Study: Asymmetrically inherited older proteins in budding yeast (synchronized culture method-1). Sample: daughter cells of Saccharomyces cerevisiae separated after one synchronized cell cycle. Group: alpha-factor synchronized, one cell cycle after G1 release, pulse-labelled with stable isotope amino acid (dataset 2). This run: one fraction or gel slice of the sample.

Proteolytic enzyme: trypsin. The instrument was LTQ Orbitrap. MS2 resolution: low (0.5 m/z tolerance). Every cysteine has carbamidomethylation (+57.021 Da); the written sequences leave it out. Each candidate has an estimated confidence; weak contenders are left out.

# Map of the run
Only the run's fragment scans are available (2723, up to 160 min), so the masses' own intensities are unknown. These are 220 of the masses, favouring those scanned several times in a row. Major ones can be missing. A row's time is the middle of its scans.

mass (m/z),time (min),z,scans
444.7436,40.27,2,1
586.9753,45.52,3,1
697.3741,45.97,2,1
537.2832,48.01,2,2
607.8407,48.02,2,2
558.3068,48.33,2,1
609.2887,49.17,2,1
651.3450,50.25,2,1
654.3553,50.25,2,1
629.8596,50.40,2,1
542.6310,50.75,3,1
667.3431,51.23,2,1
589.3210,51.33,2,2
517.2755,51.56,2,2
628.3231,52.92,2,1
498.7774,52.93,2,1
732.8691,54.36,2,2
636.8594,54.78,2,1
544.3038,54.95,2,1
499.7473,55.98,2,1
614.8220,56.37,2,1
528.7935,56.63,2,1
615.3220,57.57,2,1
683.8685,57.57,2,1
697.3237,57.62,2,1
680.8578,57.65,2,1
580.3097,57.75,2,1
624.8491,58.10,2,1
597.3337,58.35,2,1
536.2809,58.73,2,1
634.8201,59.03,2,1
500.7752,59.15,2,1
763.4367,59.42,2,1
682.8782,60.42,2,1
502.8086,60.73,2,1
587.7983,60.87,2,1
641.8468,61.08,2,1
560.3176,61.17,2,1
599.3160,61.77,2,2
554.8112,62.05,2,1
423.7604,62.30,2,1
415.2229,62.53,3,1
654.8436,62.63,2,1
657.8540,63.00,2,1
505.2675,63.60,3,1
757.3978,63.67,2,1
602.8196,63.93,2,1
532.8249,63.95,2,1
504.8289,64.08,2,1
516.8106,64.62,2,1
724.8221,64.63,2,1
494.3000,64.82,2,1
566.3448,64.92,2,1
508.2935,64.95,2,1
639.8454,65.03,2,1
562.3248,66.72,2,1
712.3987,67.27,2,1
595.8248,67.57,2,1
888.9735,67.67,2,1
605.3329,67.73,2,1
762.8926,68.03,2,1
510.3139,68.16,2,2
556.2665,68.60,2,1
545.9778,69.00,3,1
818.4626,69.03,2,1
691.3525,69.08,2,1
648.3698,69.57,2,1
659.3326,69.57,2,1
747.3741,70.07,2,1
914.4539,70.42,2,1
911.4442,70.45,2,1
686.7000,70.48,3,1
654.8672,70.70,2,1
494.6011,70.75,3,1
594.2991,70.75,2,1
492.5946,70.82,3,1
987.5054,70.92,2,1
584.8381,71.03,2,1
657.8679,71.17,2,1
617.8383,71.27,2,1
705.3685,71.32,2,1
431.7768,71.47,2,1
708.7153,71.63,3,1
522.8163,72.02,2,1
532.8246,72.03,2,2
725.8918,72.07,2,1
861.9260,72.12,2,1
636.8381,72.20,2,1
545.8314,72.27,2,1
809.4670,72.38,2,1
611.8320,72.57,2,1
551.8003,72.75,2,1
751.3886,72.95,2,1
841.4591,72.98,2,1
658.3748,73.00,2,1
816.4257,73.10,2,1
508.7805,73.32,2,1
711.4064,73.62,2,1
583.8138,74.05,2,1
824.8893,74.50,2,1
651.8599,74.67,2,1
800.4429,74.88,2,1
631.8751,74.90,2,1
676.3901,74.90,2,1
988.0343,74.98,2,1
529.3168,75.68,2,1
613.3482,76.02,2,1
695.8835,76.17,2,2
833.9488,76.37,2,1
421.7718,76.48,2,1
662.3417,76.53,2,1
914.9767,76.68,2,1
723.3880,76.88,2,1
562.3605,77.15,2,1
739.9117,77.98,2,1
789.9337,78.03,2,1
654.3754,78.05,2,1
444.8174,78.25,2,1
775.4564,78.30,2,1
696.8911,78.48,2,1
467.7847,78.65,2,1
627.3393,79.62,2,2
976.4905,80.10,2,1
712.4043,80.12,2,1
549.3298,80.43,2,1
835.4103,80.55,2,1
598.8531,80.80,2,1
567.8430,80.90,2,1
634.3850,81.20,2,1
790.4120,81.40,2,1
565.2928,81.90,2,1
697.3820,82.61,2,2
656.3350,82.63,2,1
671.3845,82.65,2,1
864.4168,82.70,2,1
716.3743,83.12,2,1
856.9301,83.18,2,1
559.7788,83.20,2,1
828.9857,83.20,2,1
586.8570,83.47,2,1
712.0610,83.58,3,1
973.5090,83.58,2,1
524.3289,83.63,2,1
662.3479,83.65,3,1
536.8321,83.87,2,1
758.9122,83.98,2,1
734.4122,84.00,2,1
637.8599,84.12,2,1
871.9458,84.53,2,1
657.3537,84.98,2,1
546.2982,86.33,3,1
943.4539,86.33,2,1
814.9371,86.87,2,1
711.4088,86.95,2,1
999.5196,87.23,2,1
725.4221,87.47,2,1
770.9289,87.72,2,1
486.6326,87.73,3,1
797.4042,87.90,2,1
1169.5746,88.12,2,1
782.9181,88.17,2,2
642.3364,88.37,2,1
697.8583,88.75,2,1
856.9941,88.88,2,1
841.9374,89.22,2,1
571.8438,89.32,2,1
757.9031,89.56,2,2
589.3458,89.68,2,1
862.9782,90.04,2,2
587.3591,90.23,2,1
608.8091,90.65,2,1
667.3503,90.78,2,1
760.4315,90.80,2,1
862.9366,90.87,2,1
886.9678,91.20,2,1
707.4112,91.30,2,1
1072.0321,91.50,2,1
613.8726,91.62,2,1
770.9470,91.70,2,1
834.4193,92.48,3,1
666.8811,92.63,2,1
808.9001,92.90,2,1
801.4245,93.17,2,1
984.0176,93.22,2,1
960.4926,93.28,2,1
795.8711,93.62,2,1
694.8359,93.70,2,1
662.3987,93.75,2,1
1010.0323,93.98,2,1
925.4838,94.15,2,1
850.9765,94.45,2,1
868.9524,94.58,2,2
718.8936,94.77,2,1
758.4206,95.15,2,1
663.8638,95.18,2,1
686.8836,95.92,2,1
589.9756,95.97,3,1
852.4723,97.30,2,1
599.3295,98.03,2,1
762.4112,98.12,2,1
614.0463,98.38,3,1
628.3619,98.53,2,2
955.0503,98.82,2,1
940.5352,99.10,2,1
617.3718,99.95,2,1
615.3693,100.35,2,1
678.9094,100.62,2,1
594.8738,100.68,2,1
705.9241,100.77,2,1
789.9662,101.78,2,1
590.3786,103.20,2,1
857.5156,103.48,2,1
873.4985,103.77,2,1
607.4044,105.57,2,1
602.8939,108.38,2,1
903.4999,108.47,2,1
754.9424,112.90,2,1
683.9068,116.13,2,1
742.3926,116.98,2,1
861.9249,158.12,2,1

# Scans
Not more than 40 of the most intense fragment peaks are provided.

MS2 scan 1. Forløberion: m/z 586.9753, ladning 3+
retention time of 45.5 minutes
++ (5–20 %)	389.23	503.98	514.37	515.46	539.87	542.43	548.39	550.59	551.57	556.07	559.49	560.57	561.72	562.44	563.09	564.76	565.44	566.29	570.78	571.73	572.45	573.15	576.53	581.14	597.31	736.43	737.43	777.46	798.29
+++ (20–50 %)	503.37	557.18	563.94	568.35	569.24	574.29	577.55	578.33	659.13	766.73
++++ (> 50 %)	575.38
Plausible peptides: {"QVSKPVDVENDAAMKK": "90%"}
Source protein: T-complex protein 1 subunit gamma (CCT3, P39077)
What each peak is: 503.37 y9++; 539.87 b10-H2O++; 548.39 y5; 581.14 precursor-H2O+++; 659.13 y12++; 736.43 b7-H2O; 737.43 b7-NH3; 766.73 y14++; 777.46 y7

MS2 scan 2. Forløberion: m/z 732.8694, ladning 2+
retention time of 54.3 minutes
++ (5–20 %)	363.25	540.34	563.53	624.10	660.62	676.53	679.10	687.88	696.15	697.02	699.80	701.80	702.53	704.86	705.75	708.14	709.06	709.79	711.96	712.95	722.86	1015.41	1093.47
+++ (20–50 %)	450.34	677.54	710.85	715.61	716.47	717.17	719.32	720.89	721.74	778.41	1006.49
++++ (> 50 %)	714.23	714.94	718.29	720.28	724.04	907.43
Plausible peptides: {"ISGNSVETNISSTR": "99%"}
Source protein: Myosin-1 (MYO1, P08964)
What each peak is: 363.25 y3; 450.34 y4; 540.34 b6-H2O; 676.53 y13++; 724.04 precursor-H2O++; 778.41 y7; 907.43 y8; 1006.49 y9; 1015.41 b10; 1093.47 y10

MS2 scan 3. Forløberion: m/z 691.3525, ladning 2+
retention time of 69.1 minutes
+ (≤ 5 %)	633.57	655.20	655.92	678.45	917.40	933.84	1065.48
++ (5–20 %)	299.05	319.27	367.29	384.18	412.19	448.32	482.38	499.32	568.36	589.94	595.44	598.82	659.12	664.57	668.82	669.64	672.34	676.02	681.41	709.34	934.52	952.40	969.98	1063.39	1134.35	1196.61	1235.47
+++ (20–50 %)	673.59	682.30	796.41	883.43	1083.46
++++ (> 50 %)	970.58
Plausible peptides: {"ANLLSSSNFEATK": "99%"}
Source protein: Cytochrome b-c1 complex subunit 1, mitochondrial (COR1, P07256)
What each peak is: 299.05 b3; 319.27 y3; 384.18 a4; 412.19 b4; 448.32 y4; 482.38 b5-NH3; 499.32 b5; 568.36 b6-H2O; 589.94 y11-H2O++; 595.44 y5; 598.82 y11++; 655.92 y12++; 673.59 b7; 682.30 precursor-H2O++; 709.34 y6; 796.41 y7; 883.43 y8; 917.40 b9-NH3; 934.52 b9; 952.40 y9-H2O; 970.58 y9; 1063.39 b10; 1065.48 y10-H2O; 1083.46 y10; 1196.61 y11; 1235.47 b12

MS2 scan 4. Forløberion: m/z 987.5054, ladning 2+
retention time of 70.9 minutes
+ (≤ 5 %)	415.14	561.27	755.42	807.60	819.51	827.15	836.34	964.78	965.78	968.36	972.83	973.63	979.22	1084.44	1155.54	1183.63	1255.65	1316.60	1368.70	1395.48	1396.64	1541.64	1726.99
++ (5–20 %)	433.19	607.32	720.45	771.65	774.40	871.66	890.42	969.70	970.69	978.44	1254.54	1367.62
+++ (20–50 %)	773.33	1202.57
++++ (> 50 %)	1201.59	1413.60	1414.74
Plausible peptides: {"MTAEKPDPTLAVICGAATK": "99%"}
Source protein: Acetyl-CoA carboxylase (ACC1, Q00955)
What each peak is: 415.14 b4-H2O; 433.19 b4; 561.27 b5; 607.32 y6; 720.45 y7; 755.42 b7-H2O; 771.65 y15++; 773.33 b7; 774.40 b7 iso1; 819.51 y8; 871.66 y17++; 890.42 y9; 978.44 precursor-H2O++; 1084.44 b10; 1155.54 b11; 1183.63 y12-H2O; 1201.59 y12; 1202.57 y12 iso1; 1254.54 b12; 1255.65 b12 iso1; 1316.60 y13; 1367.62 b13; 1368.70 b13 iso1; 1413.60 y14; 1414.74 y14 iso1; 1541.64 y15; 1726.99 b17

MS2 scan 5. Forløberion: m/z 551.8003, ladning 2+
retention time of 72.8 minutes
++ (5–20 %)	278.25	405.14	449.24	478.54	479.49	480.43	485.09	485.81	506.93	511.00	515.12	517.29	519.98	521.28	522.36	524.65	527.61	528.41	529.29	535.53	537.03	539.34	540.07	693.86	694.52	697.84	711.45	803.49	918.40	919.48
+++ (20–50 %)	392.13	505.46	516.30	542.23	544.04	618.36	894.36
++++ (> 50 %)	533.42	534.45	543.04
Plausible peptides: {"ALDNALINMK": "99%"}
Source protein: Glycogen phosphorylase (GPH1, P06738)
What each peak is: 278.25 y2; 392.13 y3; 485.09 b5; 505.46 y4; 516.30 y9++; 543.04 precursor-H2O++; 618.36 y5; 711.45 b7; 803.49 y7; 918.40 y8

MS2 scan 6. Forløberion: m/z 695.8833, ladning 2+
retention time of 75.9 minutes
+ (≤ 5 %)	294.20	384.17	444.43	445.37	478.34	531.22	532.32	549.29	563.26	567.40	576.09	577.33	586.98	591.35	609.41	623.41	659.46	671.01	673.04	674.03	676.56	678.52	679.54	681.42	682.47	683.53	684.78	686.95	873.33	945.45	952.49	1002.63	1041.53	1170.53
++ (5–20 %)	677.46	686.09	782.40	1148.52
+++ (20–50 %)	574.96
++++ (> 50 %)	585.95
Plausible peptides: {"EIPVGISYSIQGK": "90%"}
Source protein: Adenylosuccinate synthetase (ADE12, P80210)
What each peak is: 478.34 b5-H2O; 574.96 y11++; 591.35 b6-H2O; 609.41 b6; 677.46 y6-H2O; 782.40 y7; 952.49 y9; 1041.53 b10-H2O; 1148.52 y11; 1170.53 b11-NH3

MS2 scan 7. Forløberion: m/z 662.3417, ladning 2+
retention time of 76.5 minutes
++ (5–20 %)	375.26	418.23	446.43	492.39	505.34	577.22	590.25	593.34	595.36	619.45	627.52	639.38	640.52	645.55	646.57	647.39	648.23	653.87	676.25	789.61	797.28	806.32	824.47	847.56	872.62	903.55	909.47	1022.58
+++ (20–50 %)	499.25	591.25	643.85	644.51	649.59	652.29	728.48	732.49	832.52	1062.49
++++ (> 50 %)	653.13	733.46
Plausible peptides: {"AAFMAVGETALSR": "99%"}
Source protein: Sideroflexin FSF1 (FSF1, Q12029)
What each peak is: 375.26 y3; 446.43 y4; 492.39 b5; 591.25 b6; 653.13 precursor-H2O++; 676.25 y6; 733.46 y7; 832.52 y8; 903.55 y9; 1062.49 b11

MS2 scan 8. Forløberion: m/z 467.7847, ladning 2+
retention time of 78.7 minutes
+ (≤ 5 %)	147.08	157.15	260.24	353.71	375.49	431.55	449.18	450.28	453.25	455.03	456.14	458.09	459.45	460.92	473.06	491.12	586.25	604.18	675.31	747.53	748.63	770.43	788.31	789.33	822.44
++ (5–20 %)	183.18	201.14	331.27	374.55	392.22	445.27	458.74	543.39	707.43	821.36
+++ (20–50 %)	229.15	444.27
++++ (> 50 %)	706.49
Plausible peptides: {"LDYVLALK": "99%"}
Source protein: Small ribosomal subunit protein uS4A (RPS9A, O13516) (or a close relative)
What each peak is: 201.14 a2; 229.15 b2; 331.27 y3; 353.71 y6++; 392.22 b3; 444.27 y4; 445.27 y4 iso1; 458.74 precursor-H2O++; 473.06 b4-H2O; 491.12 b4; 543.39 y5; 604.18 b5; 675.31 b6; 706.49 y6; 707.43 y6 iso1; 788.31 b7; 789.33 b7 iso1; 821.36 y7; 822.44 y7 iso1

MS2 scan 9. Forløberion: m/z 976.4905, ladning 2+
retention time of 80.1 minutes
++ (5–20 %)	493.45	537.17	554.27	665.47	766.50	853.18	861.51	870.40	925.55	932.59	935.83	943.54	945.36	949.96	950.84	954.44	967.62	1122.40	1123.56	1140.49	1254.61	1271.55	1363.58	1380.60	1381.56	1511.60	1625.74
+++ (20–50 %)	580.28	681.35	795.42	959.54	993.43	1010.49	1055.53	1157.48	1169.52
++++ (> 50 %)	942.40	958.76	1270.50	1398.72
Plausible peptides: {"VLNNLQTNLFNTSSGSDK": "99%"}
Source protein: Phosphatidylinositol 4-kinase PIK1 (PIK1, P39104)
What each peak is: 493.45 y5; 537.17 b5-NH3; 554.27 b5; 580.28 y6; 665.47 b6-NH3; 681.35 y7; 766.50 b7-NH3; 795.42 y8; 861.51 y16-H2O++; 870.40 y16++; 942.40 y9; 943.54 y9 iso1; 967.62 precursor-H2O++; 993.43 b9-NH3; 1010.49 b9; 1055.53 y10; 1140.49 b10-NH3; 1157.48 b10; 1169.52 y11; 1254.61 b11-NH3; 1270.50 y12; 1380.60 y13-H2O; 1381.56 y13-NH3; 1398.72 y13; 1511.60 y14; 1625.74 y15

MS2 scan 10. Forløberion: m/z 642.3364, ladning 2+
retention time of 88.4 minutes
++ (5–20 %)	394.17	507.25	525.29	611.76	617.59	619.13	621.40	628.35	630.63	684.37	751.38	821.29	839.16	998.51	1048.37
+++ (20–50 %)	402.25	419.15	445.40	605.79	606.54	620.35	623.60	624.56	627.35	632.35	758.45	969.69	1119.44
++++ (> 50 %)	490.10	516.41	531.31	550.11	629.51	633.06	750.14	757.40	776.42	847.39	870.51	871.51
Plausible peptides: {"ESGYAFIANLAK": "90%"}
Source protein: Importin subunit beta-4 (KAP123, P40069)
What each peak is: 419.15 b4-H2O; 445.40 y4; 516.41 y5; 627.35 a6; 629.51 y6; 630.63 y6 iso1; 776.42 y7; 847.39 y8

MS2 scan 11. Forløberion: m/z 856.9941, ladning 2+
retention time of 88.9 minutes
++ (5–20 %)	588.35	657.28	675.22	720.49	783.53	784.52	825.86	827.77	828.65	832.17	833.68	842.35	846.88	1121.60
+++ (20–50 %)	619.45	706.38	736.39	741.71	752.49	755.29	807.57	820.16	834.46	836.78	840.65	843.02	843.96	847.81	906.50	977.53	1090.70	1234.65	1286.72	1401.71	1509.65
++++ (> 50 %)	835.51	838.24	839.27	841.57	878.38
Plausible peptides: {"LVVDPVLVATSGSSLAGK": "99%"}
Source protein: Hydroxymethylpyrimidine/phosphomethylpyrimidine kinase THI20 (THI20, Q08224) (or a close relative)
What each peak is: 619.45 y7; 706.38 y8; 736.39 b7; 807.57 y9; 835.51 b8; 847.81 precursor-H2O++; 878.38 y10; 906.50 b9; 977.53 y11; 1090.70 y12; 1286.72 y14; 1401.71 y15; 1509.65 b16

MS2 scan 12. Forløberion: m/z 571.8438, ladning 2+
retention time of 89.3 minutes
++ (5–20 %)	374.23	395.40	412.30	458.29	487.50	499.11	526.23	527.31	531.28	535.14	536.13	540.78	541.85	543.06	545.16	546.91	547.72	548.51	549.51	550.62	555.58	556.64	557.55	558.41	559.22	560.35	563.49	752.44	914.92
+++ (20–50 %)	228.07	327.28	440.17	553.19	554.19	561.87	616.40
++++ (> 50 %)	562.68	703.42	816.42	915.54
Plausible peptides: {"LNVLSELNLK": "99%"}
Source protein: Cysteine proteinase 1, mitochondrial (LAP3, Q01532)
What each peak is: 228.07 b2; 327.28 b3; 374.23 y3; 412.30 a4; 440.17 b4; 458.29 y8++; 487.50 y4; 562.68 precursor-H2O++; 616.40 y5; 703.42 y6; 752.44 b7-NH3; 816.42 y7; 915.54 y8

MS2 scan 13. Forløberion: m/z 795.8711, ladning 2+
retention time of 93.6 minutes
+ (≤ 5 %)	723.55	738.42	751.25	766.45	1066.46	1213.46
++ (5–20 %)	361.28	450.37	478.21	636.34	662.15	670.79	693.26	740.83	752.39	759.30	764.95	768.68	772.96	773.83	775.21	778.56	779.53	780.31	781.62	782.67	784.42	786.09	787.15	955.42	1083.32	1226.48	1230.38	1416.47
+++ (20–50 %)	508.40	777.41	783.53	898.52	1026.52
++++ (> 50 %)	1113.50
Plausible peptides: {"YSNISQDFQFWR": "99%"}
Source protein: ABC transporter ATP-binding protein ARB1 (ARB1, P40024)
What each peak is: 361.28 y2; 478.21 b4; 508.40 y3; 636.34 y4; 670.79 y10++; 693.26 b6; 766.45 y5-NH3; 780.31 a7; 783.53 y5; 784.42 y5 iso1; 898.52 y6; 955.42 b8; 1026.52 y7; 1066.46 b9-NH3; 1083.32 b9; 1113.50 y8; 1213.46 b10-NH3; 1226.48 y9; 1230.38 b10; 1416.47 b11

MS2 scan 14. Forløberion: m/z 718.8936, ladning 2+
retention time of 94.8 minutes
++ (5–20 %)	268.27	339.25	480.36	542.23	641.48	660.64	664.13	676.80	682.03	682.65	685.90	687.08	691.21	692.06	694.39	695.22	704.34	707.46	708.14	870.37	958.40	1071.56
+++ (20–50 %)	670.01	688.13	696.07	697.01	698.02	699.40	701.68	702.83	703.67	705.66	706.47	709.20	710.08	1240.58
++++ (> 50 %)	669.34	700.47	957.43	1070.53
Plausible peptides: {"VPGLLSNDVTFFK": "99%"}
Source protein: Nucleoporin NUP100/NSP100 (NUP100, Q02629)
What each peak is: 339.25 a4; 480.36 b5; 542.23 y4; 641.48 y5; 669.34 y12++; 870.37 y7; 957.43 y8; 958.40 y8 iso1; 1070.53 y9; 1071.56 y9 iso1; 1240.58 y11

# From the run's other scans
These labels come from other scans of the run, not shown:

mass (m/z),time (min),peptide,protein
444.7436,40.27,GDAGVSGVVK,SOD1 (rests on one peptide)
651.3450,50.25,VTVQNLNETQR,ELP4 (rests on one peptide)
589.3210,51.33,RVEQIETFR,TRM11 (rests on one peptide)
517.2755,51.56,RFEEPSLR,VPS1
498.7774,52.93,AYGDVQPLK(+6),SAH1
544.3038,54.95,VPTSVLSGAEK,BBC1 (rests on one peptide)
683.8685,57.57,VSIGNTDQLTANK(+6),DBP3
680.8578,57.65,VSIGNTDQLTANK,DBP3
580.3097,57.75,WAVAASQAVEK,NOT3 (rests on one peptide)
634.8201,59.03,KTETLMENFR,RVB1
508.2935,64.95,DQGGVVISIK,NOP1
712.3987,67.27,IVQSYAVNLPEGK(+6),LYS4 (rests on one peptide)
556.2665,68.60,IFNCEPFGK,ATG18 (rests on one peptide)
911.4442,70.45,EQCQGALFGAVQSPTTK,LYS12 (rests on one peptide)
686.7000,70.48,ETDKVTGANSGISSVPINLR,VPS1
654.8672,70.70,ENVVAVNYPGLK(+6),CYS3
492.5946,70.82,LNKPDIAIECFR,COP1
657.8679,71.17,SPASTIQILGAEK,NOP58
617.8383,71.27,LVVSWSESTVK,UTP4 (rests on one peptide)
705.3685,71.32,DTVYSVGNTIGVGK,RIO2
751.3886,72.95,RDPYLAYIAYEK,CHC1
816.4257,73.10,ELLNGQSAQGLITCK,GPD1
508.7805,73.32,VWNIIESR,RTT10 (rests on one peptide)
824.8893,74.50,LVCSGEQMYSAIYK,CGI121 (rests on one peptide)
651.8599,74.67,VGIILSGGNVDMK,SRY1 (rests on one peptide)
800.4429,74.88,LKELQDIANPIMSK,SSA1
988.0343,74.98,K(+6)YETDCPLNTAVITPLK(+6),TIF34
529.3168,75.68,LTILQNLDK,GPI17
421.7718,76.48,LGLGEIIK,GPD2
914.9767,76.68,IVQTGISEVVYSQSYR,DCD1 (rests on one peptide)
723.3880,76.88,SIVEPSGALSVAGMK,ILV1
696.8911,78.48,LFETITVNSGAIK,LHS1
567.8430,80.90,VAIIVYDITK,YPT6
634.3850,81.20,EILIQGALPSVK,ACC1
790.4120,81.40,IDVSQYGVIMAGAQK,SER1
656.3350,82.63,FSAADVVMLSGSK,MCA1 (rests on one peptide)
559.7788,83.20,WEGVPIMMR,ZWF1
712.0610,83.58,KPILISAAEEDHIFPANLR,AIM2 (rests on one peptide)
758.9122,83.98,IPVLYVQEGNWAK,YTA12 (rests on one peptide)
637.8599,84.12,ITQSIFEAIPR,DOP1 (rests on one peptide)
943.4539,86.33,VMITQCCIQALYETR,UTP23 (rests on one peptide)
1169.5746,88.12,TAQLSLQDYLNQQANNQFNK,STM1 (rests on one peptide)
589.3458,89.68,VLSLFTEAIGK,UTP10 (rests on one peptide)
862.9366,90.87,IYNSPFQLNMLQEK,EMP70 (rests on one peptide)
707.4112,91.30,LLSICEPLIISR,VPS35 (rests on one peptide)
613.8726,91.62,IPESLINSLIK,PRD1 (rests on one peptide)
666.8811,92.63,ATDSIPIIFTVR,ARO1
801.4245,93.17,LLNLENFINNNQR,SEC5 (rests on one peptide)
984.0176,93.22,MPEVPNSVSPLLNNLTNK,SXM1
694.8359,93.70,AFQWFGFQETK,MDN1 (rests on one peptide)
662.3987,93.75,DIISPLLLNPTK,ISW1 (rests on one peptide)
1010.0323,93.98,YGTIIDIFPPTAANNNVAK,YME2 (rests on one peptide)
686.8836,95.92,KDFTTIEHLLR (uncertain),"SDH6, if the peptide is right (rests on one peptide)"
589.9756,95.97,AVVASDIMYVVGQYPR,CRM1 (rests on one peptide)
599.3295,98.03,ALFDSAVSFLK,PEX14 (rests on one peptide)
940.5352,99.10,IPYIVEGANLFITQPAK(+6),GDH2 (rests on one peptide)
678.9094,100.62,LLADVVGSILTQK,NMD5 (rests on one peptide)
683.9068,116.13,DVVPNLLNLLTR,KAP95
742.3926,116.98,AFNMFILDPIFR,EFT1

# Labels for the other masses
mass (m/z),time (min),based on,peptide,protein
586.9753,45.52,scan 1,QVSKPVDVENDAAMKK,CCT3
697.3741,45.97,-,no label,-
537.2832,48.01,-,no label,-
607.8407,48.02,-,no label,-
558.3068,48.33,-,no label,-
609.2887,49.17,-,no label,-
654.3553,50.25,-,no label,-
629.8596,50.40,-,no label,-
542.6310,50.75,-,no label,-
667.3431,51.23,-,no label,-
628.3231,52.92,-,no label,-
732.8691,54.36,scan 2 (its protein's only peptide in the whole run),ISGNSVETNISSTR,MYO1 (rests on one peptide)
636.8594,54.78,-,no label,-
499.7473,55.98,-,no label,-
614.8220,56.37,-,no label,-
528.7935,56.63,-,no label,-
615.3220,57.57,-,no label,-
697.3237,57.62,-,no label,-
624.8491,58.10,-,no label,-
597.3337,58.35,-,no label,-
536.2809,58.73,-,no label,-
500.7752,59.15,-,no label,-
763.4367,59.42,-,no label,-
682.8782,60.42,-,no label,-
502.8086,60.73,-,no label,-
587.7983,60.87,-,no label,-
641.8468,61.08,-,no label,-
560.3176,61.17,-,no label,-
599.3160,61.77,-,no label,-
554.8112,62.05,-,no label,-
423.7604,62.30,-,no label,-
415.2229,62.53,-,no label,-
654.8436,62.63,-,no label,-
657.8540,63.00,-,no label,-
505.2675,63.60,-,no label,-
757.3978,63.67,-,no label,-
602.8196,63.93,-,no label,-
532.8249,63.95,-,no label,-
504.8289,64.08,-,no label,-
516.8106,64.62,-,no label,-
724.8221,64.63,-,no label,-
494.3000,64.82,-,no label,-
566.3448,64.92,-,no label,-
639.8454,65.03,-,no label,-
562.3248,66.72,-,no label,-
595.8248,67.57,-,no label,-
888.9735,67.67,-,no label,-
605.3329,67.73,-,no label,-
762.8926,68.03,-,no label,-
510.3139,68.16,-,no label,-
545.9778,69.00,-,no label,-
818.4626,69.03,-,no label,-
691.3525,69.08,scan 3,ANLLSSSNFEATK,COR1
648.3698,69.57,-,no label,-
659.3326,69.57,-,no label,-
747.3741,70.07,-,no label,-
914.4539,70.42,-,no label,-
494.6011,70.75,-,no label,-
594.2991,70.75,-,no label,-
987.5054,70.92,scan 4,MTAEKPDPTLAVICGAATK,ACC1
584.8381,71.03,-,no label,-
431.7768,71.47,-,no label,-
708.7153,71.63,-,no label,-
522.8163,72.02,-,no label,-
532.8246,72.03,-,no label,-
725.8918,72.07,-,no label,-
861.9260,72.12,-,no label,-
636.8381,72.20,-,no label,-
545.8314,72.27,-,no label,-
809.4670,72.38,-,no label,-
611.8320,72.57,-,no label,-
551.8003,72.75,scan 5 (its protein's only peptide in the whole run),ALDNALINMK,GPH1 (rests on one peptide)
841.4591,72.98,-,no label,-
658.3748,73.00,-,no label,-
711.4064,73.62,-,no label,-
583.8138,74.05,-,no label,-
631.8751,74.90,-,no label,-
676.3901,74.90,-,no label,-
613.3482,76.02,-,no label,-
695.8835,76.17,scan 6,EIPVGISYSIQGK,ADE12
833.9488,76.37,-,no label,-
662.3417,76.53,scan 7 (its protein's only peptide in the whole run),AAFMAVGETALSR,FSF1 (rests on one peptide)
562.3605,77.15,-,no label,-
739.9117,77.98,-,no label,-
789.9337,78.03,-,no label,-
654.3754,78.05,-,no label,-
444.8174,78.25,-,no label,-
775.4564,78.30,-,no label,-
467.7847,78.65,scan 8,LDYVLALK,RPS9A (or a close relative)
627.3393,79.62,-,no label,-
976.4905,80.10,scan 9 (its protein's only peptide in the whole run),VLNNLQTNLFNTSSGSDK,PIK1 (rests on one peptide)
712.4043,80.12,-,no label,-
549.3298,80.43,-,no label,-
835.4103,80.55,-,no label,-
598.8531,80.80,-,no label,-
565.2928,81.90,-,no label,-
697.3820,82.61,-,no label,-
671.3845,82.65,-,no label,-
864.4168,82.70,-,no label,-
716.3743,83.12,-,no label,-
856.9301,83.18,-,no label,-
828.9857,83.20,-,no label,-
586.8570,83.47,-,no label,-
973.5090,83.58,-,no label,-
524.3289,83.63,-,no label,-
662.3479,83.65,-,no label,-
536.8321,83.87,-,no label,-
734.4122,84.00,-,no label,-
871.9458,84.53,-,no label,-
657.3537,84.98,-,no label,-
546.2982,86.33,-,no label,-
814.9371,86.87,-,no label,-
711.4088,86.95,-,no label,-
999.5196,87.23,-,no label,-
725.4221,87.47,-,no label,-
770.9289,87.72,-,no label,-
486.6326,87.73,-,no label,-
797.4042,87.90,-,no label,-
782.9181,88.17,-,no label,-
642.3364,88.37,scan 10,ESGYAFIANLAK,KAP123
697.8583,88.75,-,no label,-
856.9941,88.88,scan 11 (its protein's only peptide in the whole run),LVVDPVLVATSGSSLAGK,THI20 (or a close relative) (rests on one peptide)
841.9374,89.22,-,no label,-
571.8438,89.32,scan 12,LNVLSELNLK,LAP3
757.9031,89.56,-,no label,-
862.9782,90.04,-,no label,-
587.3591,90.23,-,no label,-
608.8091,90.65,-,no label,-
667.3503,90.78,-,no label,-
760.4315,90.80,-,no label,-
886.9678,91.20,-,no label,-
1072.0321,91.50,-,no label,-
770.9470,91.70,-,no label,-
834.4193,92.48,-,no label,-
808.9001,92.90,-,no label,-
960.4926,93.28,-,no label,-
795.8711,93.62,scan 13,YSNISQDFQFWR,ARB1
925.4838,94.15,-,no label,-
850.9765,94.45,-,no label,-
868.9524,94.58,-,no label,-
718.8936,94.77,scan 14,VPGLLSNDVTFFK,NUP100
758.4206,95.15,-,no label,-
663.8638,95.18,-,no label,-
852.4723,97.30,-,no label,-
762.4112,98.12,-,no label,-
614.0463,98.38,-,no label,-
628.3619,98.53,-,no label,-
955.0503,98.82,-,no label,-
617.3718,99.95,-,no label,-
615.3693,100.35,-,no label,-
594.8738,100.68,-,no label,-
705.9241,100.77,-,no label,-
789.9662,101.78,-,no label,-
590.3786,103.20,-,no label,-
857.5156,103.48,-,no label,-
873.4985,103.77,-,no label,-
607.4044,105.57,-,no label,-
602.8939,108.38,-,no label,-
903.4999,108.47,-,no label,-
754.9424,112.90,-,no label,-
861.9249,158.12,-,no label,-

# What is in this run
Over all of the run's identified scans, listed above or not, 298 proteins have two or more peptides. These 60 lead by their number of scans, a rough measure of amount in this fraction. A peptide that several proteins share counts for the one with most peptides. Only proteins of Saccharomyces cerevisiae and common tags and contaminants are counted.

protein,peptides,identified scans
"Enolase 2 (ENO2, P00925) (or a close relative)",3,41
"Phosphoglycerate kinase (PGK1, P00560)",3,31
"Ribosome-associated molecular chaperone SSB2 (SSB2, P40150)",6,27
"Fatty acid synthase subunit alpha (FAS2, P19097)",9,14
"S-adenosylmethionine synthase 2 (SAM2, P19358) (or a close relative)",3,14
"Heat shock protein SSA1 (SSA1, P10591)",8,13
"Elongation factor 2 (EFT1, P32324)",7,13
"Pyruvate kinase 1 (CDC19, P00549)",7,12
"Elongation factor 1-alpha (TEF1, P02994)",3,12
"ATP-dependent 6-phosphofructokinase subunit alpha (PFK1, P16861)",9,10
"Acetyl-CoA carboxylase (ACC1, Q00955)",8,10
"Multifunctional protein URA2 (URA2, P07259)",9,9
"Lysine--tRNA ligase, cytoplasmic (KRS1, P15180)",6,9
"Hexokinase-2 (HXK2, P04807)",4,9
"Heat shock protein 104 (HSP104, P31539)",8,8
"Fatty acid synthase subunit beta (FAS1, P07149)",8,8
"Fructose-bisphosphate aldolase (FBA1, P14540)",5,8
"Clathrin heavy chain (CHC1, P22137)",7,7
"Nuclear segregation protein BFR1 (BFR1, P38934)",6,7
"Importin subunit beta-4 (KAP123, P40069)",6,7
"Adenosylhomocysteinase (SAH1, P39954)",6,7
"ATP synthase subunit beta, mitochondrial (ATP2, P00830)",6,7
"3-isopropylmalate dehydratase (LEU1, P07264)",5,7
"Vacuolar protein sorting-associated protein 1 (VPS1, P21576)",4,7
"Large ribosomal subunit protein uL14A (RPL23A, P0CX41)",2,7
"Protein SCP160 (SCP160, P06105)",6,6
"Heat shock protein homolog SSE1 (SSE1, P32589)",4,6
"Transaldolase (TAL1, P15019)",4,6
"C-1-tetrahydrofolate synthase, cytoplasmic (ADE3, P07245)",4,6
"Cell division control protein 48 (CDC48, P25694)",4,6
"ATP-dependent RNA helicase DED1 (DED1, P06634)",5,5
"Protein GVP36 (GVP36, P40531)",5,5
"Keratin, type II cytoskeletal 1 (KRT1, P04264, Homo sapiens), a common contaminant",5,5
"Small ribosomal subunit protein uS3 (RPS3, P05750)",4,5
"V-type proton ATPase subunit a, vacuolar isoform (VPH1, P32563)",4,5
"ATP-dependent molecular chaperone HSC82 (HSC82, P15108) (or a close relative)",4,5
"Mitochondrial import receptor subunit TOM70 (TOM70, P07213)",4,5
"Dihydroxy-acid dehydratase, mitochondrial (ILV3, P39522)",4,5
"Leucine--tRNA ligase, cytoplasmic (CDC60, P26637)",4,5
"Magnesium-activated aldehyde dehydrogenase, cytosolic (ALD6, P54115)",4,5
"Phosphoribosylformylglycinamidine synthase (ADE6, P38972)",4,5
"ATPase GET3 (GET3, Q12154)",3,5
"Glucose-6-phosphate isomerase (PGI1, P12709)",3,5
"Large ribosomal subunit protein uL29A (RPL35A, P0CX84)",3,5
"Eukaryotic translation initiation factor 3 subunit I (TIF34, P40217)",2,5
"Pyruvate decarboxylase isozyme 1 (PDC1, P06169)",2,5
"Actin-interacting protein 1 (AIP1, P46680)",4,4
"Cystathionine beta-synthase (CYS4, P32582)",4,4
"Phosphatidylinositol-3-phosphatase SAC1 (SAC1, P32368)",4,4
"Homocitrate dehydratase, mitochondrial (ACO2, P39533)",4,4
"eIF-2-alpha kinase activator GCN1 (GCN1, P33892)",4,4
"ATP-dependent 6-phosphofructokinase subunit beta (PFK2, P16862)",4,4
"EH domain-containing and endocytosis protein 1 (EDE1, P34216)",4,4
"Alanine--tRNA ligase, mitochondrial (ALA1, P40825)",4,4
"Pyruvate dehydrogenase E1 component subunit alpha, mitochondrial (PDA1, P16387)",4,4
"V-type proton ATPase catalytic subunit A (VMA1, P17255)",4,4
"Import motor subunit, mitochondrial (SSC1, P0CS90)",4,4
"RNA cytidine acetyltransferase (KRE33, P53914)",4,4
"Dolichyl-diphosphooligosaccharide--protein glycosyltransferase subunit WBP1 (WBP1, P33767)",4,4
"ABC transporter ATP-binding protein ARB1 (ARB1, P40024)",4,4